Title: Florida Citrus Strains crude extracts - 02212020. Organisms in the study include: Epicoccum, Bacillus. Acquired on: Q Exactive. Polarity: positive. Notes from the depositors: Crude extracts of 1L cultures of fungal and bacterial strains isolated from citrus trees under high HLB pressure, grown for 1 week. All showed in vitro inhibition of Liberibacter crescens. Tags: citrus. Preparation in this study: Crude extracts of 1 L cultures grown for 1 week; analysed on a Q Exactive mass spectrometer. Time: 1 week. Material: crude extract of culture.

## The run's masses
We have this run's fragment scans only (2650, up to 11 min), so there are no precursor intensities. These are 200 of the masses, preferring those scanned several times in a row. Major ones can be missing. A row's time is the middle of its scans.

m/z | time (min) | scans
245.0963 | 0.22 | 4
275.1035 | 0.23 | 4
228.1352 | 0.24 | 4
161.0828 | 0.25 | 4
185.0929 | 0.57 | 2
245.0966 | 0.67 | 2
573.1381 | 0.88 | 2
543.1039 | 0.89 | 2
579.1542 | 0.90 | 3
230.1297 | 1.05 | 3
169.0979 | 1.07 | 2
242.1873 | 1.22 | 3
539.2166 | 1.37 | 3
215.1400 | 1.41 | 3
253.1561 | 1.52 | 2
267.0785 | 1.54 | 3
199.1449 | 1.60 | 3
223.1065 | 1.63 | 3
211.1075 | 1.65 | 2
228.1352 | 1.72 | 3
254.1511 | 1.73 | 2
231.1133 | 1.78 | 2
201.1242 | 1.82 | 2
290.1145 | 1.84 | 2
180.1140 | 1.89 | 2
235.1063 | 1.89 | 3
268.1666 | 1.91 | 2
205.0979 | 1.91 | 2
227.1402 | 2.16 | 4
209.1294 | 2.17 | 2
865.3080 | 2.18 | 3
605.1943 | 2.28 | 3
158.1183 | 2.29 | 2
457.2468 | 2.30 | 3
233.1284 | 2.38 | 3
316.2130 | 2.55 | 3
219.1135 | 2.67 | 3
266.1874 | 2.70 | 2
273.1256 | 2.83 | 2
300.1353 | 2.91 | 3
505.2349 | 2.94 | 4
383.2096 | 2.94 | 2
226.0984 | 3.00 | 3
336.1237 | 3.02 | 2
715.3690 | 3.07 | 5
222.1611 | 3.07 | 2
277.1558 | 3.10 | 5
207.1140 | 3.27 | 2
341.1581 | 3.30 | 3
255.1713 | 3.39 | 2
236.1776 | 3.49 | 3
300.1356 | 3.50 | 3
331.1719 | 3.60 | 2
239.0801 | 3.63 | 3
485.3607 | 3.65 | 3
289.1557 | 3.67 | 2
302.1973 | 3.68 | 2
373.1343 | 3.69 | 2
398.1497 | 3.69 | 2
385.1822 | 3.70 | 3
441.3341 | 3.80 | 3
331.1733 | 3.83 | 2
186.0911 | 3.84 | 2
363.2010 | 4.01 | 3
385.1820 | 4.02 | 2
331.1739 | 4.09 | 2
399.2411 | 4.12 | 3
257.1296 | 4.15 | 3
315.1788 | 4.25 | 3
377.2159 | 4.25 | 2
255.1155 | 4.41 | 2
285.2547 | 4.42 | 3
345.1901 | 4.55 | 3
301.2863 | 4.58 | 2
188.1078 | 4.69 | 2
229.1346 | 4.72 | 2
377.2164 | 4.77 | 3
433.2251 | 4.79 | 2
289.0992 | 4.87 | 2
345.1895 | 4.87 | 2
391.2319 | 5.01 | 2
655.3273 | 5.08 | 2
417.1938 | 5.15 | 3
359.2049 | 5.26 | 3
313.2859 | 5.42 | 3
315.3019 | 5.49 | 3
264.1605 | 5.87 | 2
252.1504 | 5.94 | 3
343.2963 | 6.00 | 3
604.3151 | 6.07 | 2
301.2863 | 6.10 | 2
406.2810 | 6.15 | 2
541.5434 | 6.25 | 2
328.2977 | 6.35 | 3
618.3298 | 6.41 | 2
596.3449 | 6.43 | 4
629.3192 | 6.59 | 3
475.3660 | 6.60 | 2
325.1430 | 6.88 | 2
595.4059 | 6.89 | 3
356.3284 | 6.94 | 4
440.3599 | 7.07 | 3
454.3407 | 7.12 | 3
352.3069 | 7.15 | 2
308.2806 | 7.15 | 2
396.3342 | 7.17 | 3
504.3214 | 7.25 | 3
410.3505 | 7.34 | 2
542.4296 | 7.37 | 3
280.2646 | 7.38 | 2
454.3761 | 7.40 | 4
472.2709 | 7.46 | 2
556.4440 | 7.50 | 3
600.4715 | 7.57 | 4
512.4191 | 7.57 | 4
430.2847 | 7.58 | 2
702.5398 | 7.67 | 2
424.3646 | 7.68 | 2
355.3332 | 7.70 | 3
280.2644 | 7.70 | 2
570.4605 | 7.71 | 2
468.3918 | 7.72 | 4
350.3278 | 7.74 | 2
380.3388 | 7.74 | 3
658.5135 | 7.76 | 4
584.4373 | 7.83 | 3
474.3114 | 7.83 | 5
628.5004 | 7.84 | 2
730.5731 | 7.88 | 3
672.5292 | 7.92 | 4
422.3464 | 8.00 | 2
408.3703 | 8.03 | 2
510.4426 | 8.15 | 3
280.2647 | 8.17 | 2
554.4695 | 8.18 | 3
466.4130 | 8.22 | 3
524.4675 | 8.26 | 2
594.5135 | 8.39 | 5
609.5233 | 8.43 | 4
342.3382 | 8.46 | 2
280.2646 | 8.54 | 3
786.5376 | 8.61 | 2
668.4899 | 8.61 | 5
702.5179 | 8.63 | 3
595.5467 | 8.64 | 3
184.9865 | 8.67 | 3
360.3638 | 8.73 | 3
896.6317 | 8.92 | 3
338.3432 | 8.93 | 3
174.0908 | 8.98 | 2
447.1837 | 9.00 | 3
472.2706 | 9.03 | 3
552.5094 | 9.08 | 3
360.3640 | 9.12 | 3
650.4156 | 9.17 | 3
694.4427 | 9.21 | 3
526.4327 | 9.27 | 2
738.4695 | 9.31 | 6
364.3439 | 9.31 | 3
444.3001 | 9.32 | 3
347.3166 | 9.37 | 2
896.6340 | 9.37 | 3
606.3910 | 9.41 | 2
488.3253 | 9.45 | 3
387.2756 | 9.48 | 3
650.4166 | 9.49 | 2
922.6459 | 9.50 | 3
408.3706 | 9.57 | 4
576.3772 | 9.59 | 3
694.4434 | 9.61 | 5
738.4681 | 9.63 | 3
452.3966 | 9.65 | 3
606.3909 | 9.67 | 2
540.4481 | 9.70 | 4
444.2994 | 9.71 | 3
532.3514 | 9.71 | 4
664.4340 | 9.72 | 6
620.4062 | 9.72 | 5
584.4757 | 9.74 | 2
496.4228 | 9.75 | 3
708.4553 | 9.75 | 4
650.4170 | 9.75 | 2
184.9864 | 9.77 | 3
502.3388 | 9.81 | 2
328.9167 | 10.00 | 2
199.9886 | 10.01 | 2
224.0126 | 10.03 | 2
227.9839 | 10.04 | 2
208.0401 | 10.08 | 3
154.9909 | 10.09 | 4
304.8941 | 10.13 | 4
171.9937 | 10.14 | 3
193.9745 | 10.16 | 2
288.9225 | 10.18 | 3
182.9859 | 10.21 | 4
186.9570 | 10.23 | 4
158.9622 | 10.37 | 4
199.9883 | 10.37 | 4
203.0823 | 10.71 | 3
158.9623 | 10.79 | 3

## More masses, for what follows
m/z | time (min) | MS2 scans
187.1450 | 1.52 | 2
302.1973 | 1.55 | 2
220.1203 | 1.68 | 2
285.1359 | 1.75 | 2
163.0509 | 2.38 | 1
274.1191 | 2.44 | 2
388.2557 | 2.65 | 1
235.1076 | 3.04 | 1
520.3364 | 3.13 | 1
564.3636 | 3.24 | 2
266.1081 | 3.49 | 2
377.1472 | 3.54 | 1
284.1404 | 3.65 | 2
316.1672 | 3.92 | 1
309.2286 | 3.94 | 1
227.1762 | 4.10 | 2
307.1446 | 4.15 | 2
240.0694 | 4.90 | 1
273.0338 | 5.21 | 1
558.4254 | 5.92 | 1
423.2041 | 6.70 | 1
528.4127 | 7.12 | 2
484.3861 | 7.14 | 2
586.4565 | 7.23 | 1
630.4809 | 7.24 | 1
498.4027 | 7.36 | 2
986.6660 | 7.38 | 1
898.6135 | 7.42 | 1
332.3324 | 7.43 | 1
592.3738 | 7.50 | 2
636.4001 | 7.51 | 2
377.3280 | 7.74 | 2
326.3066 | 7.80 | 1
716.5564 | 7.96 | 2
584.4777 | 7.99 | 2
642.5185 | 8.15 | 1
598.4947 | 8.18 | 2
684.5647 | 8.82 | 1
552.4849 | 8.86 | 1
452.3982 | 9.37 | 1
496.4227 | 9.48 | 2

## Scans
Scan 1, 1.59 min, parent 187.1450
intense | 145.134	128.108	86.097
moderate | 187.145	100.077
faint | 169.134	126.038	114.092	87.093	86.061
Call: N-(5-acetamidopentyl)acetamide, CC(=O)NCCCCCNC(C)=O or a close isomer (C9H18N2O2, [M+H]+).
Candidates for C9H18N2O2 [M+H]+, with the chance of each: N-(5-acetamidopentyl)acetamide, CC(=O)NCCCCCNC(C)=O 49%; not listed 51%
Fragment ions: 187.145 = C9H19N2O2+ (precursor); 145.134 = C7H17N2O+ loss of C2H2O; 128.108 = C7H14NO+ loss of C2H5NO; 100.077 = C5H10NO+ loss of C4H9NO; 87.093 = C4H11N2+; 86.097 = C5H12N+; 86.061 = C4H8NO+

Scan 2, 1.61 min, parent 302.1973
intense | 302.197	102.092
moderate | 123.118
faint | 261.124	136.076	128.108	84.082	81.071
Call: Tentatively CC1(C)CC(OC(=O)CCC(=O)O)CC(C)(C)N1CCO (C15H27NO5, [M+H]+).
Candidates for C15H27NO5 [M+H]+, with the chance of each: CC1(C)CC(OC(=O)CCC(=O)O)CC(C)(C)N1CCO 65%; CC1(C)CC(O)CC(C)(C)N1CCOC(=O)CCC(=O)O 5%; CCON1C(C)(C)CC(OC(=O)CCC(=O)O)CC1(C)C 4%; CC(O)N1C(C)(C)CC(OC(=O)CCC(=O)O)CC1(C)C 3%; not listed 23%
Fragment ions: 302.197 = C15H28NO5+ (precursor); 123.118 = C9H15+; 102.092 = C5H12NO+; 84.082 = C5H10N+; 81.071 = C6H9+

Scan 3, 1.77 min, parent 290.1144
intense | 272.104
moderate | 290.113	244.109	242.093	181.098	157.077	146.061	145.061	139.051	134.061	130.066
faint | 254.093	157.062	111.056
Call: Tentatively O=C1NC(CO)C(=O)N2C1CC1(O)c3ccccc3NC21 or a related isomer (C14H15N3O4, [M+H]+).
Candidates for C14H15N3O4 [M+H]+, with the chance of each: O=C1NC(CO)C(=O)N2C1CC1(O)c3ccccc3NC21 38%; not listed 62%
Fragment ions: 290.113 = C14H16N3O4+ (precursor); 272.104 = C14H14N3O3+ loss of H2O; 254.093 = C14H12N3O2+ loss of 2 H2O; 244.109 = C13H14N3O2+ loss of CH2O2; 242.093 = C13H12N3O2+ loss of CH4O2; 181.098 = C9H13N2O2+; 157.077 = C10H9N2+; 157.062 = C6H9N2O3+; 146.061 = C9H8NO+; 145.061 = C5H9N2O3+; 139.051 = C6H7N2O2+; 134.061 = C8H8NO+; 130.066 = C9H8N+; 111.056 = C5H7N2O+

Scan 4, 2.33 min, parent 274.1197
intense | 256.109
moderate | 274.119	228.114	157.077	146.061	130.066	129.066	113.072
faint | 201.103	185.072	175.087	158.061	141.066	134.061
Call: Tentatively CC1NC(=O)C2CC3(O)c4ccccc4NC3N2C1=O or a related isomer (C14H15N3O3, [M+H]+).
Candidates for C14H15N3O3 [M+H]+, with the chance of each: CC1NC(=O)C2CC3(O)c4ccccc4NC3N2C1=O 32%; not listed 68%
Fragment ions: 274.119 = C14H16N3O3+ (precursor); 256.109 = C14H14N3O2+ loss of H2O; 228.114 = C13H14N3O+ loss of CH2O2; 201.103 = C12H13N2O+ loss of C2H3NO2; 185.072 = C11H9N2O+ loss of C3H7NO2; 175.087 = C10H11N2O+ loss of C4H5NO2; 158.061 = C10H8NO+; 157.077 = C10H9N2+; 146.061 = C9H8NO+; 141.066 = C6H9N2O2+; 134.061 = C8H8NO+; 130.066 = C9H8N+; 129.066 = C5H9N2O2+; 113.072 = C5H9N2O+

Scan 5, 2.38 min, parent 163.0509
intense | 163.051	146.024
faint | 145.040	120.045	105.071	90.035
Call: Tentatively Benzoyleneurea, Oc1nc(O)c2ccccc2n1 (C8H6N2O2, [M+H]+).
Candidates for C8H6N2O2 [M+H]+, with the chance of each: Benzoyleneurea, Oc1nc(O)c2ccccc2n1 66%; 5-hydroxy-1H-quinazolin-2-one, O=c1ncc2c(O)cccc2[nH]1 4%; not listed 30%
Fragment ions: 163.051 = C8H7N2O2+ (precursor); 145.040 = C8H5N2O+ loss of H2O

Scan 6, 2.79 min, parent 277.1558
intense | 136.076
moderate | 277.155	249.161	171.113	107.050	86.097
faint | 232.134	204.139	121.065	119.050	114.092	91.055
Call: C15H20N2O3, seen as [M+H]+. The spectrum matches Cyclo(Tyr-Leu), CC(C)CC1NC(=O)C(Cc2ccc(O)cc2)NC1=O (MSI level 2). Isomers are not excluded.
Fragment ions: 277.155 = C15H21N2O3+ (precursor); 249.161 = C14H21N2O2+ loss of CO; 232.134 = C14H18NO2+ loss of CH3NO; 204.139 = C13H18NO+ loss of C2H3NO2; 171.113 = C8H15N2O2+; 136.076 = C8H10NO+; 121.065 = C8H9O+; 119.050 = C8H7O+; 114.092 = C6H12NO+; 107.050 = C7H7O+; 91.055 = C7H7+; 86.097 = C5H12N+

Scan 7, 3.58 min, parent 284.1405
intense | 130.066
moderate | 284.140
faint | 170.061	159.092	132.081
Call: [M+H]+, C16H17N3O2, O=C1NC(Cc2c[nH]c3ccccc23)C(=O)N2CCCC12, cyclo(L-Trp-L-Pro) [level 2].
Fragment ions: 284.140 = C16H18N3O2+ (precursor); 170.061 = C11H8NO+; 159.092 = C10H11N2+ tryptophan immonium; 132.081 = C9H10N+ (*Cc1c[nH]c2ccccc12); 130.066 = C9H8N+ indolylmethyl (quinolinium)

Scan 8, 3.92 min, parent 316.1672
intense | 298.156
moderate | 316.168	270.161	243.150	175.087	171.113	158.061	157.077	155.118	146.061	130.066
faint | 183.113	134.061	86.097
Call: Level 2: C17H21N3O3 | [M+H]+ | CC(C)CC1NC(=O)C2CC3(O)c4ccccc4NC3N2C1=O Isomers are not excluded.
Fragment ions: 316.168 = C17H22N3O3+ (precursor); 298.156 = C17H20N3O2+ loss of H2O; 270.161 = C16H20N3O+ loss of CH2O2; 243.150 = C15H19N2O+ loss of C2H3NO2; 183.113 = C9H15N2O2+; 175.087 = C10H11N2O+; 171.113 = C8H15N2O2+; 158.061 = C10H8NO+; 157.077 = C10H9N2+; 155.118 = C8H15N2O+; 146.061 = C9H8NO+; 134.061 = C8H8NO+; 130.066 = C9H8N+; 86.097 = C5H12N+

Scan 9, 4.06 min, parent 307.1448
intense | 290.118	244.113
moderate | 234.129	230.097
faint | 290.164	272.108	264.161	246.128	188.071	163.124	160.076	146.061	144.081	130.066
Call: Tentatively O=C(O)C1Cc2c([nH]c3ccccc23)C(Cc2ccccc2)N1 (C19H18N2O2, [M+H]+).
Candidates for C19H18N2O2 [M+H]+, with the chance of each: O=C(O)C1Cc2c([nH]c3ccccc23)C(Cc2ccccc2)N1 70%; not listed 30%
Fragment ions: 290.118 = C19H16NO2+ loss of NH3; 272.108 = C19H14NO+ loss of H2O + NH3; 244.113 = C18H14N+ loss of CH5NO2; 234.129 = C17H16N+ loss of C2H3NO2; 230.097 = C17H12N+ loss of C2H7NO2; 188.071 = C11H10NO2+; 144.081 = C10H10N+; 130.066 = C9H8N+

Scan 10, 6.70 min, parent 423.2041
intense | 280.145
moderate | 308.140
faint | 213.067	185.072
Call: Tentatively CC(C)CC(NC(=O)c1cc2c(cn1)[nH]c1ccccc12)C(=O)N1CCCC1C(=O)O or a related isomer (C23H26N4O4, [M+H]+).
Fragment ions: 308.140 = C18H18N3O2+; 280.145 = C17H18N3O+; 213.067 = C12H9N2O2+; 185.072 = C11H9N2O+

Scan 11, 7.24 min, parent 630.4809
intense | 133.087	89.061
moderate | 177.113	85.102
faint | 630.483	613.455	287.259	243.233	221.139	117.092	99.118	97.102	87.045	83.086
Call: Tentatively CCCCCCCCCCCOCCOCCOCCOCCOCCOCCOCCOCCOCCOCCO or a related isomer (C31H64O11, [M+NH4]+).
Fragment ions: 630.483 = C31H68NO11+ (precursor); 613.455 = C31H65O11+ loss of NH3; 287.259 = C17H35O3+; 243.233 = C15H31O2+; 221.139 = C10H21O5+; 177.113 = C8H17O4+; 133.087 = C6H13O3+; 117.092 = C6H13O2+; 99.118 = C7H15+; 97.102 = C7H13+; 89.061 = C4H9O2+; 87.045 = C4H7O2+; 85.102 = C6H13+; 83.086 = C6H11+

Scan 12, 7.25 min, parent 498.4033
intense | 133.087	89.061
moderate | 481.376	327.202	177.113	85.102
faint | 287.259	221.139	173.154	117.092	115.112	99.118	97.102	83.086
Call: Tentatively CCCCCCCCCCCOCCOCCOCCOCCOCCOCCOCCO or a related isomer (C25H52O8, [M+NH4]+).
Fragment ions: 481.376 = C25H53O8+ loss of NH3; 327.202 = C14H31O8+; 221.139 = C10H21O5+; 177.113 = C8H17O4+; 173.154 = C10H21O2+; 133.087 = C6H13O3+; 117.092 = C6H13O2+; 115.112 = C7H15O+; 99.118 = C7H15+; 97.102 = C7H13+; 89.061 = C4H9O2+; 85.102 = C6H13+; 83.086 = C6H11+

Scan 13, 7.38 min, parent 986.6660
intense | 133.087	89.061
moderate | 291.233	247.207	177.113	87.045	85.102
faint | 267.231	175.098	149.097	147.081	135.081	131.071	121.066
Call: Tentatively CCCCCCCCCc1ccc(OCCOCCOCCOCCOCCOCCOCCOCCOCCOCCOCCOCCOCCOCCOCCOCCOCCO)cc1 or a related isomer (C49H92O18, [M+NH4]+).
Candidates for C49H92O18 [M+NH4]+, with the chance of each: CCCCCCCCCc1ccc(OCCOCCOCCOCCOCCOCCOCCOCCOCCOCCOCCOCCOCCOCCOCCOCCOCCO)cc1 37%; CCCCCCC(C)(C)c1ccc(OCCOCCOCCOCCOCCOCCOCCOCCOCCOCCOCCOCCOCCOCCOCCOCCOCCO)cc1 8%; CCCCCC(C)(CC)c1ccc(OCCOCCOCCOCCOCCOCCOCCOCCOCCOCCOCCOCCOCCOCCOCCOCCOCCO)cc1 7%; not listed 48%
Fragment ions: 291.233 = C19H31O2+; 247.207 = C17H27O+; 177.113 = C8H17O4+; 175.098 = C8H15O4+; 149.097 = C10H13O+; 147.081 = C10H11O+; 135.081 = C9H11O+; 133.087 = C6H13O3+; 131.071 = C6H11O3+; 121.066 = C8H9O+; 89.061 = C4H9O2+; 87.045 = C4H7O2+; 85.102 = C6H13+

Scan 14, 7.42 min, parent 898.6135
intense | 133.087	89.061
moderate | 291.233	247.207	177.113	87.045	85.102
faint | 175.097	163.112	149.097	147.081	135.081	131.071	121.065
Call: Tentatively CCCCCCCCCc1ccc(OCCOCCOCCOCCOCCOCCOCCOCCOCCOCCOCCOCCOCCOCCOCCO)cc1 or a related isomer (C45H84O16, [M+NH4]+).
Candidates for C45H84O16 [M+NH4]+, with the chance of each: CCCCCCCCCc1ccc(OCCOCCOCCOCCOCCOCCOCCOCCOCCOCCOCCOCCOCCOCCOCCO)cc1 39%; CCC(C)CCC(CC)c1ccc(OCCOCCOCCOCCOCCOCCOCCOCCOCCOCCOCCOCCOCCOCCOCCO)cc1 4%; not listed 57%
Fragment ions: 291.233 = C19H31O2+; 247.207 = C17H27O+; 177.113 = C8H17O4+; 175.097 = C8H15O4+; 163.112 = C11H15O+; 149.097 = C10H13O+; 147.081 = C10H11O+; 135.081 = C9H11O+; 133.087 = C6H13O3+; 131.071 = C6H11O3+; 121.065 = C8H9O+; 89.061 = C4H9O2+; 87.045 = C4H7O2+; 85.102 = C6H13+

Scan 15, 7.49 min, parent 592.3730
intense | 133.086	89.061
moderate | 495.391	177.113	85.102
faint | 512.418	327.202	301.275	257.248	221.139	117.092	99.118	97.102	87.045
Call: Tentatively CCCCCCCCCCCCOCCOCCOCCOCCOCCOCCOCCOS(=O)(=O)O or a related isomer (C26H54O11S, [M+NH4]+).
Candidates for C26H54O11S [M+NH4]+, with the chance of each: CCCCCCCCCCCCOCCOCCOCCOCCOCCOCCOCCOS(=O)(=O)O 35%; not listed 65%
Fragment ions: 495.391 = C26H55O8+ loss of H3NO3S; 327.202 = C14H31O8+; 301.275 = C18H37O3+; 257.248 = C16H33O2+; 221.139 = C10H21O5+; 177.113 = C8H17O4+; 133.086 = C6H13O3+; 117.092 = C6H13O2+; 89.061 = C4H9O2+; 87.045 = C4H7O2+; 85.102 = C6H13+

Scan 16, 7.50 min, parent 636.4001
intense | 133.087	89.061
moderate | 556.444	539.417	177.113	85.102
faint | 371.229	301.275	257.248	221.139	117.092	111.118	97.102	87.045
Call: Tentatively CCCCCCCCCCCCOCCOCCOCCOCCOCCOCCOCCOCCOS(=O)(=O)O or a related isomer (C28H58O12S, [M+NH4]+).
Candidates for C28H58O12S [M+NH4]+, with the chance of each: CCCCCCCCCCCCOCCOCCOCCOCCOCCOCCOCCOCCOS(=O)(=O)O 42%; not listed 58%
Fragment ions: 539.417 = C28H59O9+ loss of H3NO3S; 371.229 = C16H35O9+; 301.275 = C18H37O3+; 257.248 = C16H33O2+; 221.139 = C10H21O5+; 177.113 = C8H17O4+; 133.087 = C6H13O3+; 117.092 = C6H13O2+; 89.061 = C4H9O2+; 87.045 = C4H7O2+; 85.102 = C6H13+

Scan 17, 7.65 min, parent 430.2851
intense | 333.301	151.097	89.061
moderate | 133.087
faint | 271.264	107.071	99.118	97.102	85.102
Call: Tentatively 2-[2-(2-tridecoxyethoxy)ethoxy]ethyl hydrogen sulfate, CCCCCCCCCCCCCOCCOCCOCCOS(=O)(=O)O or a related isomer (C19H40O7S, [M+NH4]+).
Candidates for C19H40O7S [M+NH4]+, with the chance of each: 2-[2-(2-tridecoxyethoxy)ethoxy]ethyl hydrogen sulfate, CCCCCCCCCCCCCOCCOCCOCCOS(=O)(=O)O 42%; not listed 58%
Fragment ions: 333.301 = C19H41O4+ loss of H3NO3S; 151.097 = C6H15O4+; 133.087 = C6H13O3+; 107.071 = C4H11O3+; 89.061 = C4H9O2+; 85.102 = C6H13+

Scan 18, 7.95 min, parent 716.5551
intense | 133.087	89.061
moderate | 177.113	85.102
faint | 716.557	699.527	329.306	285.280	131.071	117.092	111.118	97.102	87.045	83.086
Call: Tentatively CCCCCCCCCCCCCCOCCOCCOCCOCCOCCOCCOCCOCCOCCOCCOCCO or a related isomer (C36H74O12, [M+NH4]+).
Fragment ions: 716.557 = C36H78NO12+ (precursor); 285.280 = C18H37O2+; 177.113 = C8H17O4+; 133.087 = C6H13O3+; 117.092 = C6H13O2+; 97.102 = C7H13+; 89.061 = C4H9O2+; 87.045 = C4H7O2+; 85.102 = C6H13+; 83.086 = C6H11+

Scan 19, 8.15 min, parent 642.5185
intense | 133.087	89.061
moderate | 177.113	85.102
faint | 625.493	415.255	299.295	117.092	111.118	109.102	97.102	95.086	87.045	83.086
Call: Tentatively CCCCCCCCCCCCCCCOCCOCCOCCOCCOCCOCCOCCOCCOCCO or a related isomer (C33H68O10, [M+NH4]+). Class: Organooxygen compounds.
Fragment ions: 625.493 = C33H69O10+ loss of NH3; 415.255 = C18H39O10+; 299.295 = C19H39O2+; 177.113 = C8H17O4+; 133.087 = C6H13O3+; 117.092 = C6H13O2+; 111.118 = C8H15+; 109.102 = C8H13+; 97.102 = C7H13+; 95.086 = C7H11+; 89.061 = C4H9O2+; 87.045 = C4H7O2+; 85.102 = C6H13+; 83.086 = C6H11+

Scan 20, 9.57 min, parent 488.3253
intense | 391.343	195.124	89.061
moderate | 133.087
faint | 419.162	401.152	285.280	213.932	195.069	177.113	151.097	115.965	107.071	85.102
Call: Tentatively CCCCCCCCCCCCCCOCCOCCOCCOCCOS(=O)(=O)O or a related isomer (C22H46O8S, [M+NH4]+). This scan alone may not settle the call.
Fragment ions: 391.343 = C22H47O5+ loss of H3NO3S; 285.280 = C18H37O2+; 195.124 = C8H19O5+; 177.113 = C8H17O4+; 151.097 = C6H15O4+; 133.087 = C6H13O3+; 107.071 = C4H11O3+; 89.061 = C4H9O2+; 85.102 = C6H13+

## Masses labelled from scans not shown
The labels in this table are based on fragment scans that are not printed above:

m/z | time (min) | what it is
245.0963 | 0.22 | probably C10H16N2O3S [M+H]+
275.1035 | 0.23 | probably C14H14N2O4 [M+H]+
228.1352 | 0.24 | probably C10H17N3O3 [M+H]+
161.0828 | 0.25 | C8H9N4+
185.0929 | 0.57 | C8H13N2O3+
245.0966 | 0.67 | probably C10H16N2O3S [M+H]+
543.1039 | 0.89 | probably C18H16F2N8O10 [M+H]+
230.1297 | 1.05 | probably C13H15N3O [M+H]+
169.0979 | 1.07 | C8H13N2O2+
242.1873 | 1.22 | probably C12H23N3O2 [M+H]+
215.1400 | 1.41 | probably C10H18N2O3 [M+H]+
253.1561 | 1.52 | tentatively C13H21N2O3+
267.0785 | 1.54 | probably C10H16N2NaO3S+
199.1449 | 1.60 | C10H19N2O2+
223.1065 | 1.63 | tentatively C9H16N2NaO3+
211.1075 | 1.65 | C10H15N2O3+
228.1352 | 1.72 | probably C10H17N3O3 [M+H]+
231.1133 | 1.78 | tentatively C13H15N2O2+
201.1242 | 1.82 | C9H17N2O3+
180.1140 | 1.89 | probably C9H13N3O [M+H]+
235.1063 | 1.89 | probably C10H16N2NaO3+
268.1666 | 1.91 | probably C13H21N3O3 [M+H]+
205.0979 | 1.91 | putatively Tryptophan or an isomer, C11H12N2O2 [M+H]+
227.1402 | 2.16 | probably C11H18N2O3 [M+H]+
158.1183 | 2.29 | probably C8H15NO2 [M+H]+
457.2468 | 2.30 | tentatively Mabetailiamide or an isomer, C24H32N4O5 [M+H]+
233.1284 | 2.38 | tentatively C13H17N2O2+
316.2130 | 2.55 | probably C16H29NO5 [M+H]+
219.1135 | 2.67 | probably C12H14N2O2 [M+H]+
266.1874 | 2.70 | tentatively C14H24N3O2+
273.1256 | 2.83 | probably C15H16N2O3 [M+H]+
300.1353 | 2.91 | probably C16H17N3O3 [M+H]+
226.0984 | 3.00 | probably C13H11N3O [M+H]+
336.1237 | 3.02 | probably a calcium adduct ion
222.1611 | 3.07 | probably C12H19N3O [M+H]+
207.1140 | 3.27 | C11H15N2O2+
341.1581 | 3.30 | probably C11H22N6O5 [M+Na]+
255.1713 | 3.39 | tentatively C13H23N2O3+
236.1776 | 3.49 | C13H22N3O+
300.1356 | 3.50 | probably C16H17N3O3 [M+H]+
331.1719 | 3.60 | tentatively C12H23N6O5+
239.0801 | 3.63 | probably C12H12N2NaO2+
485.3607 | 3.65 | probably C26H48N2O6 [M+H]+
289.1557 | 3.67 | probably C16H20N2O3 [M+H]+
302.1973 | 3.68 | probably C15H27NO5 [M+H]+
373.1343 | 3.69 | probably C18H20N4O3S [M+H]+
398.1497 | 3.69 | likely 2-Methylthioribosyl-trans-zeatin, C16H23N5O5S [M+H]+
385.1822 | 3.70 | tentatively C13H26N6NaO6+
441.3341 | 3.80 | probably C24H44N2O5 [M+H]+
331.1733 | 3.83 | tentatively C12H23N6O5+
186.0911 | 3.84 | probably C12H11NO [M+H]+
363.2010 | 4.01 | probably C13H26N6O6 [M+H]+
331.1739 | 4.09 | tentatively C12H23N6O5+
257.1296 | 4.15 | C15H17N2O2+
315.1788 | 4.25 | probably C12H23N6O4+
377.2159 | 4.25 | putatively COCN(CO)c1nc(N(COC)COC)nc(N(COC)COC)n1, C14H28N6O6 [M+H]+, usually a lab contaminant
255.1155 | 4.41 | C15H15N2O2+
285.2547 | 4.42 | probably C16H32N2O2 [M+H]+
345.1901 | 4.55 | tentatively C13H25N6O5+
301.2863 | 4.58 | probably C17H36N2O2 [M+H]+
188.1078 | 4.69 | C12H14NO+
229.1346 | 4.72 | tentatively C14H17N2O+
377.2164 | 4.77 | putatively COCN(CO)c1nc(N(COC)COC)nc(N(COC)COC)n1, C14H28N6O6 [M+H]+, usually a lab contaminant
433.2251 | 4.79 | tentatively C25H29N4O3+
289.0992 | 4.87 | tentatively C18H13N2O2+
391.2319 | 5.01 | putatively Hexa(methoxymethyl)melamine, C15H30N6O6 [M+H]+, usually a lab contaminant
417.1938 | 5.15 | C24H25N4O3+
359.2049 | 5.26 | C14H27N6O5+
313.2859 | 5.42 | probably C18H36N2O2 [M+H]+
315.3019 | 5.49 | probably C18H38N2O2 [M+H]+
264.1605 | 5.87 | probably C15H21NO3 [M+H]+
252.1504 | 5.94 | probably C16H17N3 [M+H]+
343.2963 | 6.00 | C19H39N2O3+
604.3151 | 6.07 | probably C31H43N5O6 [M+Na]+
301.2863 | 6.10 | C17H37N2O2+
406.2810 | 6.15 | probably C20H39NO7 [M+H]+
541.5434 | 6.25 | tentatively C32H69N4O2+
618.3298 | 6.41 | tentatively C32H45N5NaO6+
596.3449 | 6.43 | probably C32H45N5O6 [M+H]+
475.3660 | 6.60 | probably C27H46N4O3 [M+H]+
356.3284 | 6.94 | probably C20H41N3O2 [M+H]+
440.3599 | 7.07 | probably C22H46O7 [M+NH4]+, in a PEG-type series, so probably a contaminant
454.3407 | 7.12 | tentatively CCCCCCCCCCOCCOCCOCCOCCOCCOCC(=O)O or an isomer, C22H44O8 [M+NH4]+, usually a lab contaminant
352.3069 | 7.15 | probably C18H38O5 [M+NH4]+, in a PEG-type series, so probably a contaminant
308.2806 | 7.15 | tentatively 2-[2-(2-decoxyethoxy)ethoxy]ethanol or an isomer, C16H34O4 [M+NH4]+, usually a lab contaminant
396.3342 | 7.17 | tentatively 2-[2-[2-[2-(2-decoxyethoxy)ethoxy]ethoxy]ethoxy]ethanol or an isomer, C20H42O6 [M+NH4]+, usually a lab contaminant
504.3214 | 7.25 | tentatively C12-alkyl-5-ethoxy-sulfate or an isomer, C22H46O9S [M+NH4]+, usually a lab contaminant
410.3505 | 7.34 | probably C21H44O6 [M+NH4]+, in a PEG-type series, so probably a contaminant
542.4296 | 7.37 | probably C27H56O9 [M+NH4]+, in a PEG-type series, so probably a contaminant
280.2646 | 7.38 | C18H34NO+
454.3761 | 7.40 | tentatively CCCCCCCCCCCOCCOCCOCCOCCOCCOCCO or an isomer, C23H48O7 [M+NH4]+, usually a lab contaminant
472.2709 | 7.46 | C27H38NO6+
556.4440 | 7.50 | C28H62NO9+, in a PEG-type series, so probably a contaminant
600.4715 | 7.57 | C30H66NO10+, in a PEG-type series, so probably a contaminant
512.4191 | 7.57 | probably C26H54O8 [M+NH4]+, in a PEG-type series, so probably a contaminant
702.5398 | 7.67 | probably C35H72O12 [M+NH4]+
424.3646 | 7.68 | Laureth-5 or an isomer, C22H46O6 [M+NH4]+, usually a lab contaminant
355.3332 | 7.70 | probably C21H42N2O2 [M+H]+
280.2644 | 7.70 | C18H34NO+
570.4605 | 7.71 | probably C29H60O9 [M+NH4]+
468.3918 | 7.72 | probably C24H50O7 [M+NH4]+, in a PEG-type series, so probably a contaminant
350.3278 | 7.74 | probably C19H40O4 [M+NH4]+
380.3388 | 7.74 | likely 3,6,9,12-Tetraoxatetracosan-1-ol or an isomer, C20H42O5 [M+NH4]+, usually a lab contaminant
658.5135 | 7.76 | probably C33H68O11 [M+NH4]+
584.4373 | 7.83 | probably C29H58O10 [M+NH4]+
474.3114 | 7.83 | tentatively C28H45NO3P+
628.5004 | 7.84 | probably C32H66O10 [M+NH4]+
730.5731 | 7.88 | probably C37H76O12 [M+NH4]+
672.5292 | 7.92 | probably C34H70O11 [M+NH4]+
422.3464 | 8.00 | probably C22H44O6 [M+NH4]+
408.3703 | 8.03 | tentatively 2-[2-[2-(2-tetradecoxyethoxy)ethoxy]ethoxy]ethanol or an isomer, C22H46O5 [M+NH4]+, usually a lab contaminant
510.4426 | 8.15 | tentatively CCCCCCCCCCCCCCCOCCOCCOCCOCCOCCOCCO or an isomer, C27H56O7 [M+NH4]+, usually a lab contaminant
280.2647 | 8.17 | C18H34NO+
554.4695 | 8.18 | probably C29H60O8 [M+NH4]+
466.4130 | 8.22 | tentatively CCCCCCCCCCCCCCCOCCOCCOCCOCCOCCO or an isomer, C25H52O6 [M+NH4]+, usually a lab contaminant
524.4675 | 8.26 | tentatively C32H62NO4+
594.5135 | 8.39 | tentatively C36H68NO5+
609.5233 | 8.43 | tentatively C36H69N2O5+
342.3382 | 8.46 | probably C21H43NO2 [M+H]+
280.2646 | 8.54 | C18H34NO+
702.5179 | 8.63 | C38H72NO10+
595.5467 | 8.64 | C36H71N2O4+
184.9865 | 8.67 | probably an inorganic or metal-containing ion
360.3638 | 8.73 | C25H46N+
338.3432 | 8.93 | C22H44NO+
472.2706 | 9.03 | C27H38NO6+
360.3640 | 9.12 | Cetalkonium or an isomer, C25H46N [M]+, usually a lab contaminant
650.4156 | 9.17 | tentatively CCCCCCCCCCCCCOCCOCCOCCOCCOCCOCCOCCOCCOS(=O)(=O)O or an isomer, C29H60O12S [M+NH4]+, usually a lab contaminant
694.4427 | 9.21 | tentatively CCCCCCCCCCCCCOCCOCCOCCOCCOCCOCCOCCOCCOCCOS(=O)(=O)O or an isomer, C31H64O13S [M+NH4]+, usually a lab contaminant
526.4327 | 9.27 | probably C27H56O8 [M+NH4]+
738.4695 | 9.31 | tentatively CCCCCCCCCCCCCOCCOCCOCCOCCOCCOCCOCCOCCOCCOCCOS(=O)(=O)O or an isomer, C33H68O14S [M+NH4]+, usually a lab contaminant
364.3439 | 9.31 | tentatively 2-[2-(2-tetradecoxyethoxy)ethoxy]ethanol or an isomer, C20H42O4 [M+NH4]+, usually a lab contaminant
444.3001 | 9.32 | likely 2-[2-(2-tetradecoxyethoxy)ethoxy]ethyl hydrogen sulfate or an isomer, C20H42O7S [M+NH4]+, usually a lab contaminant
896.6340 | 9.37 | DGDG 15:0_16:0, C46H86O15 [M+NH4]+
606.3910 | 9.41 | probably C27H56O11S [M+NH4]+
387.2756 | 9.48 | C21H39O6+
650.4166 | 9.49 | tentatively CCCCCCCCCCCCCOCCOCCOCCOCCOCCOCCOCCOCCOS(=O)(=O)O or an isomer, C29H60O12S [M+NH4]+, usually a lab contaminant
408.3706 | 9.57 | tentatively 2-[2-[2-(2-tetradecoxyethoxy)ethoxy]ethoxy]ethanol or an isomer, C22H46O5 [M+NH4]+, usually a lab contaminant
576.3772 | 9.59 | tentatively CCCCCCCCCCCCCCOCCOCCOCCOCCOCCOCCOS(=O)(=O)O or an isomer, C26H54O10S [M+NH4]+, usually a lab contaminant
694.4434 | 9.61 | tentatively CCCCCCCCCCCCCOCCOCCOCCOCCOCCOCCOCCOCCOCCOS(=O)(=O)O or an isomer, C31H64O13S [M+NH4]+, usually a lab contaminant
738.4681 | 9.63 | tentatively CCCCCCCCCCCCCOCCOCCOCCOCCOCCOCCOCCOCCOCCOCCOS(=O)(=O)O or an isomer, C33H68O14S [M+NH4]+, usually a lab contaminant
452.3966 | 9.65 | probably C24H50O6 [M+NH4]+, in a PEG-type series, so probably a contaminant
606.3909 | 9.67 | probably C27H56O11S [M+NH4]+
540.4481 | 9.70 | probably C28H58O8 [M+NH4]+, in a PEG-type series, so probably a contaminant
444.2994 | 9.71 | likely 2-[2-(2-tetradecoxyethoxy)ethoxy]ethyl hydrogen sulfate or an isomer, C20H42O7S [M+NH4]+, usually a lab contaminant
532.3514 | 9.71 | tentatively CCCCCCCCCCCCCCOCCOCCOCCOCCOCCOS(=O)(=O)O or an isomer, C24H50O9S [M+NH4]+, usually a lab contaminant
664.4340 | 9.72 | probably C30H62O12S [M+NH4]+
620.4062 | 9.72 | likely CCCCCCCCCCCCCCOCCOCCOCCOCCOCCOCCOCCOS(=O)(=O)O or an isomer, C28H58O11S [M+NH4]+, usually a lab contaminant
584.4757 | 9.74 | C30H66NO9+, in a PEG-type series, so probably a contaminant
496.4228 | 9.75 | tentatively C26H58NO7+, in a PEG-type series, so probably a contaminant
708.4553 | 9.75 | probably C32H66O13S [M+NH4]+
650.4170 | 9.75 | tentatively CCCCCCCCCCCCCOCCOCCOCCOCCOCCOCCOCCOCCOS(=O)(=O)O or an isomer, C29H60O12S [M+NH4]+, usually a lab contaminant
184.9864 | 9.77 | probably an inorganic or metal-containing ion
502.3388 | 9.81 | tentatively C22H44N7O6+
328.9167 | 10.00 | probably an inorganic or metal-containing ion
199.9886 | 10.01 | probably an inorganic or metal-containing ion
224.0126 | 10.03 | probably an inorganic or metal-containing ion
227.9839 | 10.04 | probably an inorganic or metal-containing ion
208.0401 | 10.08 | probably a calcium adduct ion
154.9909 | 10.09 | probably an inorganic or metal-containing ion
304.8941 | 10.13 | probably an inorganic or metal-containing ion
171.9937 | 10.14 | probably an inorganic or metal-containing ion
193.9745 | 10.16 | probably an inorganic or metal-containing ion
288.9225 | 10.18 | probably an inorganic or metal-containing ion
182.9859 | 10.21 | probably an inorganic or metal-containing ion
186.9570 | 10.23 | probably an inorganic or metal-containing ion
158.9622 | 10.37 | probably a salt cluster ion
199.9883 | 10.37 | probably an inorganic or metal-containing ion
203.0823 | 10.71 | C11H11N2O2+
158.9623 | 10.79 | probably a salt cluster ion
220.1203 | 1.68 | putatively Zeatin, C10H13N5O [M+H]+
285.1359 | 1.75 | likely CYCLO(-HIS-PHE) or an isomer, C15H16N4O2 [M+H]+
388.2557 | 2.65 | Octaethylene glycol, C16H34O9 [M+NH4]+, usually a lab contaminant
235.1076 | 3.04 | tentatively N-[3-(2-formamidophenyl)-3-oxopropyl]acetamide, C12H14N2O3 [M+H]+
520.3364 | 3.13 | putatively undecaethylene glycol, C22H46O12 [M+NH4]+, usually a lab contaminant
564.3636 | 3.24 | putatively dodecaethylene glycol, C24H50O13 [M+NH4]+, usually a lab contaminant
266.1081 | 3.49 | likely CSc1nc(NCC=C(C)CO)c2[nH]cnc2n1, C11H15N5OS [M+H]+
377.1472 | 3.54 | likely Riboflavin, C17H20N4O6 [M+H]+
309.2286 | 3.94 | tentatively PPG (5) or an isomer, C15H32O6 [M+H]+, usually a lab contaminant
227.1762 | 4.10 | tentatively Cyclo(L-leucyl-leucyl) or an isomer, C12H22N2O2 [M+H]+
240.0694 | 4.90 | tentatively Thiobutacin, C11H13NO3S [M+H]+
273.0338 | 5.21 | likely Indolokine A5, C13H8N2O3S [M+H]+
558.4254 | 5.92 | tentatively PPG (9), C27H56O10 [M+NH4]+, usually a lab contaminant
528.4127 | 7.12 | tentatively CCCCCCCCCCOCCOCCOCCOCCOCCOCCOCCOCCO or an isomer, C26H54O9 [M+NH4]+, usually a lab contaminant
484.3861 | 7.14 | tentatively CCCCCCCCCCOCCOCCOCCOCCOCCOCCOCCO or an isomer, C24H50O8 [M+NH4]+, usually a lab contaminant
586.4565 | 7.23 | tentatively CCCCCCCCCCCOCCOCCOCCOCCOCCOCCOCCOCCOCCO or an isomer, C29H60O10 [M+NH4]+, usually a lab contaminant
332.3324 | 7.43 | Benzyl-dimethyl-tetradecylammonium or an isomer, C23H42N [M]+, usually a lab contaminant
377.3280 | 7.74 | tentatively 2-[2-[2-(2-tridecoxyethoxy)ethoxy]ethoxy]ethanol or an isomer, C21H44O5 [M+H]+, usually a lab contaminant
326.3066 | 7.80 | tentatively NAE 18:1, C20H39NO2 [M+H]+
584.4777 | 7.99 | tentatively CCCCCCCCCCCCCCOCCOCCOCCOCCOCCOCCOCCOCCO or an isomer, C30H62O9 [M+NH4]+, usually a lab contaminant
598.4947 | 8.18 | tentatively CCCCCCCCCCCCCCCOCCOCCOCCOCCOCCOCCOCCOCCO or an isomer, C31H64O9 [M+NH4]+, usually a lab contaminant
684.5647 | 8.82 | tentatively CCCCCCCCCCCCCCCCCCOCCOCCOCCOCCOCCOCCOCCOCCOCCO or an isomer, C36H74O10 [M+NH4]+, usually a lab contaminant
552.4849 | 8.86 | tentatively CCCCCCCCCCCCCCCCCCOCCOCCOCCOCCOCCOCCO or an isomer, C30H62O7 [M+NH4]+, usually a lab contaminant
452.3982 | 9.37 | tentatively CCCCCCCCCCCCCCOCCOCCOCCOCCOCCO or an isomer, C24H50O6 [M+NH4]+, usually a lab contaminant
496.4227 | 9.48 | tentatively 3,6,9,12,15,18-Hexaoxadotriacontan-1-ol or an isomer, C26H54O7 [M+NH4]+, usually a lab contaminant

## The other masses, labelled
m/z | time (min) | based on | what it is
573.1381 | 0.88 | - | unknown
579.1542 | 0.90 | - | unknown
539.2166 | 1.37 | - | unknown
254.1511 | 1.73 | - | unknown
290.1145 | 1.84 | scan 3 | tentatively O=C1NC(CO)C(=O)N2C1CC1(O)c3ccccc3NC21 or an isomer, C14H15N3O4 [M+H]+
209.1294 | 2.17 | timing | probably [M+H-H2O]+ of the molecule that gives 227.1402 (C11H18N2O3)
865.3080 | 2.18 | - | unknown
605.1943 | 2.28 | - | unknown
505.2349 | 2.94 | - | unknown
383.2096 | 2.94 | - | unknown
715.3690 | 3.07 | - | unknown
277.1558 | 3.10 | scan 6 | putatively Cyclo(Tyr-Leu) or an isomer, C15H20N2O3 [M+H]+
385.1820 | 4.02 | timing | probably [M+Na]+ of the molecule that gives 363.2010 (C13H26N6O6)
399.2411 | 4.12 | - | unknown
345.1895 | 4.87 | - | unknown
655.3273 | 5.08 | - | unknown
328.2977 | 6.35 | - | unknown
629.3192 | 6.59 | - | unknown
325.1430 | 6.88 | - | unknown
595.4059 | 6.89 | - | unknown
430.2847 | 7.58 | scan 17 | tentatively 2-[2-(2-tridecoxyethoxy)ethoxy]ethyl hydrogen sulfate or an isomer, C19H40O7S [M+NH4]+, usually a lab contaminant
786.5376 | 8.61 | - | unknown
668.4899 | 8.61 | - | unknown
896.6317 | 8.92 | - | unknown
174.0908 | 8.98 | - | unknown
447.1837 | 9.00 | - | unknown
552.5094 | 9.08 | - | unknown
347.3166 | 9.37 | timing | probably [M+H]+ of the molecule that gives 364.3439 (tentatively 2-[2-(2-tetradecoxyethoxy)ethoxy]ethanol or an isomer), usually a lab contaminant
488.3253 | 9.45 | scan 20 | tentatively CCCCCCCCCCCCCCOCCOCCOCCOCCOS(=O)(=O)O or an isomer, C22H46O8S [M+NH4]+, usually a lab contaminant
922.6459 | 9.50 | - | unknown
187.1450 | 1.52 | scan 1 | N-(5-acetamidopentyl)acetamide or an isomer, C9H18N2O2 [M+H]+
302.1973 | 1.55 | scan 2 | tentatively CC1(C)CC(OC(=O)CCC(=O)O)CC(C)(C)N1CCO, C15H27NO5 [M+H]+, usually a lab contaminant
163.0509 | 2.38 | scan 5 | tentatively Benzoyleneurea, C8H6N2O2 [M+H]+
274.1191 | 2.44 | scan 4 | tentatively CC1NC(=O)C2CC3(O)c4ccccc4NC3N2C1=O or an isomer, C14H15N3O3 [M+H]+
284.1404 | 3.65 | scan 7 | putatively cyclo(L-Trp-L-Pro), C16H17N3O2 [M+H]+
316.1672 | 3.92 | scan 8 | putatively CC(C)CC1NC(=O)C2CC3(O)c4ccccc4NC3N2C1=O or an isomer, C17H21N3O3 [M+H]+
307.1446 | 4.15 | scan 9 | tentatively O=C(O)C1Cc2c([nH]c3ccccc23)C(Cc2ccccc2)N1, C19H18N2O2 [M+H]+
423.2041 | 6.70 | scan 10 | tentatively CC(C)CC(NC(=O)c1cc2c(cn1)[nH]c1ccccc12)C(=O)N1CCCC1C(=O)O or an isomer, C23H26N4O4 [M+H]+
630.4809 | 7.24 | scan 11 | tentatively CCCCCCCCCCCOCCOCCOCCOCCOCCOCCOCCOCCOCCOCCO or an isomer, C31H64O11 [M+NH4]+, usually a lab contaminant
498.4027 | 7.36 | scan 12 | tentatively CCCCCCCCCCCOCCOCCOCCOCCOCCOCCOCCO or an isomer, C25H52O8 [M+NH4]+, usually a lab contaminant
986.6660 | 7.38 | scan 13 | tentatively CCCCCCCCCc1ccc(OCCOCCOCCOCCOCCOCCOCCOCCOCCOCCOCCOCCOCCOCCOCCOCCOCCO)cc1 or an isomer, C49H92O18 [M+NH4]+, usually a lab contaminant
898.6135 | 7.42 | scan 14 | tentatively CCCCCCCCCc1ccc(OCCOCCOCCOCCOCCOCCOCCOCCOCCOCCOCCOCCOCCOCCOCCO)cc1 or an isomer, C45H84O16 [M+NH4]+, usually a lab contaminant
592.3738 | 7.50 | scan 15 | tentatively CCCCCCCCCCCCOCCOCCOCCOCCOCCOCCOCCOS(=O)(=O)O or an isomer, C26H54O11S [M+NH4]+, usually a lab contaminant
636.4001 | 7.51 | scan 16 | tentatively CCCCCCCCCCCCOCCOCCOCCOCCOCCOCCOCCOCCOS(=O)(=O)O or an isomer, C28H58O12S [M+NH4]+, usually a lab contaminant
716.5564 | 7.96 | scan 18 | tentatively CCCCCCCCCCCCCCOCCOCCOCCOCCOCCOCCOCCOCCOCCOCCOCCO or an isomer, C36H74O12 [M+NH4]+, usually a lab contaminant
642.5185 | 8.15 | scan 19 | tentatively CCCCCCCCCCCCCCCOCCOCCOCCOCCOCCOCCOCCOCCOCCO or an isomer, C33H68O10 [M+NH4]+, usually a lab contaminant

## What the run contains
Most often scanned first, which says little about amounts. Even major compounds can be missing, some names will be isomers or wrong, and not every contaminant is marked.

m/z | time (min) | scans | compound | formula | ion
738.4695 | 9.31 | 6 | tentatively CCCCCCCCCCCCCOCCOCCOCCOCCOCCOCCOCCOCCOCCOCCOS(=O)(=O)O or an isomer, usually a lab contaminant | C33H68O14S | [M+NH4]+
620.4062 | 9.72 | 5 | likely CCCCCCCCCCCCCCOCCOCCOCCOCCOCCOCCOCCOS(=O)(=O)O or an isomer, usually a lab contaminant | C28H58O11S | [M+NH4]+
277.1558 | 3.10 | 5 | putatively Cyclo(Tyr-Leu) or an isomer | C15H20N2O3 | [M+H]+
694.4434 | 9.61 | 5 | tentatively CCCCCCCCCCCCCOCCOCCOCCOCCOCCOCCOCCOCCOCCOS(=O)(=O)O or an isomer, usually a lab contaminant | C31H64O13S | [M+NH4]+
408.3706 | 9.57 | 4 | tentatively 2-[2-[2-(2-tetradecoxyethoxy)ethoxy]ethoxy]ethanol or an isomer, usually a lab contaminant | C22H46O5 | [M+NH4]+
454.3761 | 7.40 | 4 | tentatively CCCCCCCCCCCOCCOCCOCCOCCOCCOCCO or an isomer, usually a lab contaminant | C23H48O7 | [M+NH4]+
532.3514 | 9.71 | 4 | tentatively CCCCCCCCCCCCCCOCCOCCOCCOCCOCCOS(=O)(=O)O or an isomer, usually a lab contaminant | C24H50O9S | [M+NH4]+
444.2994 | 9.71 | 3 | likely 2-[2-(2-tetradecoxyethoxy)ethoxy]ethyl hydrogen sulfate or an isomer, usually a lab contaminant | C20H42O7S | [M+NH4]+
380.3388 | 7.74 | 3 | likely 3,6,9,12-Tetraoxatetracosan-1-ol or an isomer, usually a lab contaminant | C20H42O5 | [M+NH4]+
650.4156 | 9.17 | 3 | tentatively CCCCCCCCCCCCCOCCOCCOCCOCCOCCOCCOCCOCCOS(=O)(=O)O or an isomer, usually a lab contaminant | C29H60O12S | [M+NH4]+
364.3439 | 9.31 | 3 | tentatively 2-[2-(2-tetradecoxyethoxy)ethoxy]ethanol or an isomer, usually a lab contaminant | C20H42O4 | [M+NH4]+
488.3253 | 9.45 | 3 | tentatively CCCCCCCCCCCCCCOCCOCCOCCOCCOS(=O)(=O)O or an isomer, usually a lab contaminant | C22H46O8S | [M+NH4]+
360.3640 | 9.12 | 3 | Cetalkonium or an isomer, usually a lab contaminant | C25H46N | [M]+
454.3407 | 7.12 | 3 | tentatively CCCCCCCCCCOCCOCCOCCOCCOCCOCC(=O)O or an isomer, usually a lab contaminant | C22H44O8 | [M+NH4]+
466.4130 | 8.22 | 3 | tentatively CCCCCCCCCCCCCCCOCCOCCOCCOCCOCCO or an isomer, usually a lab contaminant | C25H52O6 | [M+NH4]+
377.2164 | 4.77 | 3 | putatively COCN(CO)c1nc(N(COC)COC)nc(N(COC)COC)n1, usually a lab contaminant | C14H28N6O6 | [M+H]+
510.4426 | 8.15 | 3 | tentatively CCCCCCCCCCCCCCCOCCOCCOCCOCCOCCOCCO or an isomer, usually a lab contaminant | C27H56O7 | [M+NH4]+
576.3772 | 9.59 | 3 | tentatively CCCCCCCCCCCCCCOCCOCCOCCOCCOCCOCCOS(=O)(=O)O or an isomer, usually a lab contaminant | C26H54O10S | [M+NH4]+
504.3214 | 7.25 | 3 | tentatively C12-alkyl-5-ethoxy-sulfate or an isomer, usually a lab contaminant | C22H46O9S | [M+NH4]+
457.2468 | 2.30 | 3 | tentatively Mabetailiamide or an isomer | C24H32N4O5 | [M+H]+
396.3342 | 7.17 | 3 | tentatively 2-[2-[2-[2-(2-decoxyethoxy)ethoxy]ethoxy]ethoxy]ethanol or an isomer, usually a lab contaminant | C20H42O6 | [M+NH4]+
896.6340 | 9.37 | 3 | DGDG 15:0_16:0 | C46H86O15 | [M+NH4]+
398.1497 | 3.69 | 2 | likely 2-Methylthioribosyl-trans-zeatin | C16H23N5O5S | [M+H]+
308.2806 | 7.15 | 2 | tentatively 2-[2-(2-decoxyethoxy)ethoxy]ethanol or an isomer, usually a lab contaminant | C16H34O4 | [M+NH4]+
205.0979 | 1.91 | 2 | putatively Tryptophan or an isomer | C11H12N2O2 | [M+H]+
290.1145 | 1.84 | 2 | tentatively O=C1NC(CO)C(=O)N2C1CC1(O)c3ccccc3NC21 or an isomer | C14H15N3O4 | [M+H]+
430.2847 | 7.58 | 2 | tentatively 2-[2-(2-tridecoxyethoxy)ethoxy]ethyl hydrogen sulfate or an isomer, usually a lab contaminant | C19H40O7S | [M+NH4]+
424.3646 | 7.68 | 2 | Laureth-5 or an isomer, usually a lab contaminant | C22H46O6 | [M+NH4]+
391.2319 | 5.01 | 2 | putatively Hexa(methoxymethyl)melamine, usually a lab contaminant | C15H30N6O6 | [M+H]+
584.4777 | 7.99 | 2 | tentatively CCCCCCCCCCCCCCOCCOCCOCCOCCOCCOCCOCCOCCO or an isomer, usually a lab contaminant | C30H62O9 | [M+NH4]+
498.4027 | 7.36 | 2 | tentatively CCCCCCCCCCCOCCOCCOCCOCCOCCOCCOCCO or an isomer, usually a lab contaminant | C25H52O8 | [M+NH4]+
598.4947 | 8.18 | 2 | tentatively CCCCCCCCCCCCCCCOCCOCCOCCOCCOCCOCCOCCOCCO or an isomer, usually a lab contaminant | C31H64O9 | [M+NH4]+
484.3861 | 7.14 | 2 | tentatively CCCCCCCCCCOCCOCCOCCOCCOCCOCCOCCO or an isomer, usually a lab contaminant | C24H50O8 | [M+NH4]+
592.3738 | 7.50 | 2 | tentatively CCCCCCCCCCCCOCCOCCOCCOCCOCCOCCOCCOS(=O)(=O)O or an isomer, usually a lab contaminant | C26H54O11S | [M+NH4]+
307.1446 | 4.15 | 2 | tentatively O=C(O)C1Cc2c([nH]c3ccccc23)C(Cc2ccccc2)N1 | C19H18N2O2 | [M+H]+
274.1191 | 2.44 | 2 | tentatively CC1NC(=O)C2CC3(O)c4ccccc4NC3N2C1=O or an isomer | C14H15N3O3 | [M+H]+
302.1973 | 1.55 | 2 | tentatively CC1(C)CC(OC(=O)CCC(=O)O)CC(C)(C)N1CCO, usually a lab contaminant | C15H27NO5 | [M+H]+
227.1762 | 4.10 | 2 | tentatively Cyclo(L-leucyl-leucyl) or an isomer | C12H22N2O2 | [M+H]+
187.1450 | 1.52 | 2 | N-(5-acetamidopentyl)acetamide or an isomer | C9H18N2O2 | [M+H]+
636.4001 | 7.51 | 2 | tentatively CCCCCCCCCCCCOCCOCCOCCOCCOCCOCCOCCOCCOS(=O)(=O)O or an isomer, usually a lab contaminant | C28H58O12S | [M+NH4]+
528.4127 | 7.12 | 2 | tentatively CCCCCCCCCCOCCOCCOCCOCCOCCOCCOCCOCCO or an isomer, usually a lab contaminant | C26H54O9 | [M+NH4]+
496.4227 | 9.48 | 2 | tentatively 3,6,9,12,15,18-Hexaoxadotriacontan-1-ol or an isomer, usually a lab contaminant | C26H54O7 | [M+NH4]+
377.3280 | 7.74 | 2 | tentatively 2-[2-[2-(2-tridecoxyethoxy)ethoxy]ethoxy]ethanol or an isomer, usually a lab contaminant | C21H44O5 | [M+H]+
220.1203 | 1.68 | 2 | putatively Zeatin | C10H13N5O | [M+H]+
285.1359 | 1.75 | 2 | likely CYCLO(-HIS-PHE) or an isomer | C15H16N4O2 | [M+H]+
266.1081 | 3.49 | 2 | likely CSc1nc(NCC=C(C)CO)c2[nH]cnc2n1 | C11H15N5OS | [M+H]+
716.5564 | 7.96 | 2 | tentatively CCCCCCCCCCCCCCOCCOCCOCCOCCOCCOCCOCCOCCOCCOCCOCCO or an isomer, usually a lab contaminant | C36H74O12 | [M+NH4]+
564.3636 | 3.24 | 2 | putatively dodecaethylene glycol, usually a lab contaminant | C24H50O13 | [M+NH4]+
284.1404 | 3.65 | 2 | putatively cyclo(L-Trp-L-Pro) | C16H17N3O2 | [M+H]+
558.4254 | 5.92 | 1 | tentatively PPG (9), usually a lab contaminant | C27H56O10 | [M+NH4]+
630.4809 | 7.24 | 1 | tentatively CCCCCCCCCCCOCCOCCOCCOCCOCCOCCOCCOCCOCCOCCO or an isomer, usually a lab contaminant | C31H64O11 | [M+NH4]+
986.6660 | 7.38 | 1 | tentatively CCCCCCCCCc1ccc(OCCOCCOCCOCCOCCOCCOCCOCCOCCOCCOCCOCCOCCOCCOCCOCCOCCO)cc1 or an isomer, usually a lab contaminant | C49H92O18 | [M+NH4]+
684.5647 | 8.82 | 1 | tentatively CCCCCCCCCCCCCCCCCCOCCOCCOCCOCCOCCOCCOCCOCCOCCO or an isomer, usually a lab contaminant | C36H74O10 | [M+NH4]+
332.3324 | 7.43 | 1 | Benzyl-dimethyl-tetradecylammonium or an isomer, usually a lab contaminant | C23H42N | [M]+
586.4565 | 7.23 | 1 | tentatively CCCCCCCCCCCOCCOCCOCCOCCOCCOCCOCCOCCOCCO or an isomer, usually a lab contaminant | C29H60O10 | [M+NH4]+
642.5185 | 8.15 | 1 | tentatively CCCCCCCCCCCCCCCOCCOCCOCCOCCOCCOCCOCCOCCOCCO or an isomer, usually a lab contaminant | C33H68O10 | [M+NH4]+
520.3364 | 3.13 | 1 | putatively undecaethylene glycol, usually a lab contaminant | C22H46O12 | [M+NH4]+
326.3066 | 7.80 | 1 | tentatively NAE 18:1 | C20H39NO2 | [M+H]+
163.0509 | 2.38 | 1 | tentatively Benzoyleneurea | C8H6N2O2 | [M+H]+
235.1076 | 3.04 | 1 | tentatively N-[3-(2-formamidophenyl)-3-oxopropyl]acetamide | C12H14N2O3 | [M+H]+
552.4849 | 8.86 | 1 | tentatively CCCCCCCCCCCCCCCCCCOCCOCCOCCOCCOCCOCCO or an isomer, usually a lab contaminant | C30H62O7 | [M+NH4]+
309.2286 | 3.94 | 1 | tentatively PPG (5) or an isomer, usually a lab contaminant | C15H32O6 | [M+H]+
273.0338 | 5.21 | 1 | likely Indolokine A5 | C13H8N2O3S | [M+H]+
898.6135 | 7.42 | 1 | tentatively CCCCCCCCCc1ccc(OCCOCCOCCOCCOCCOCCOCCOCCOCCOCCOCCOCCOCCOCCOCCO)cc1 or an isomer, usually a lab contaminant | C45H84O16 | [M+NH4]+
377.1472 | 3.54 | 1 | likely Riboflavin | C17H20N4O6 | [M+H]+
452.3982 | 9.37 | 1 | tentatively CCCCCCCCCCCCCCOCCOCCOCCOCCOCCO or an isomer, usually a lab contaminant | C24H50O6 | [M+NH4]+
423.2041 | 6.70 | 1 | tentatively CC(C)CC(NC(=O)c1cc2c(cn1)[nH]c1ccccc12)C(=O)N1CCCC1C(=O)O or an isomer | C23H26N4O4 | [M+H]+
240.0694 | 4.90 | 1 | tentatively Thiobutacin | C11H13NO3S | [M+H]+
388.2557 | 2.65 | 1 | Octaethylene glycol, usually a lab contaminant | C16H34O9 | [M+NH4]+
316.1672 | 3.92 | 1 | putatively CC(C)CC1NC(=O)C2CC3(O)c4ccccc4NC3N2C1=O or an isomer | C17H21N3O3 | [M+H]+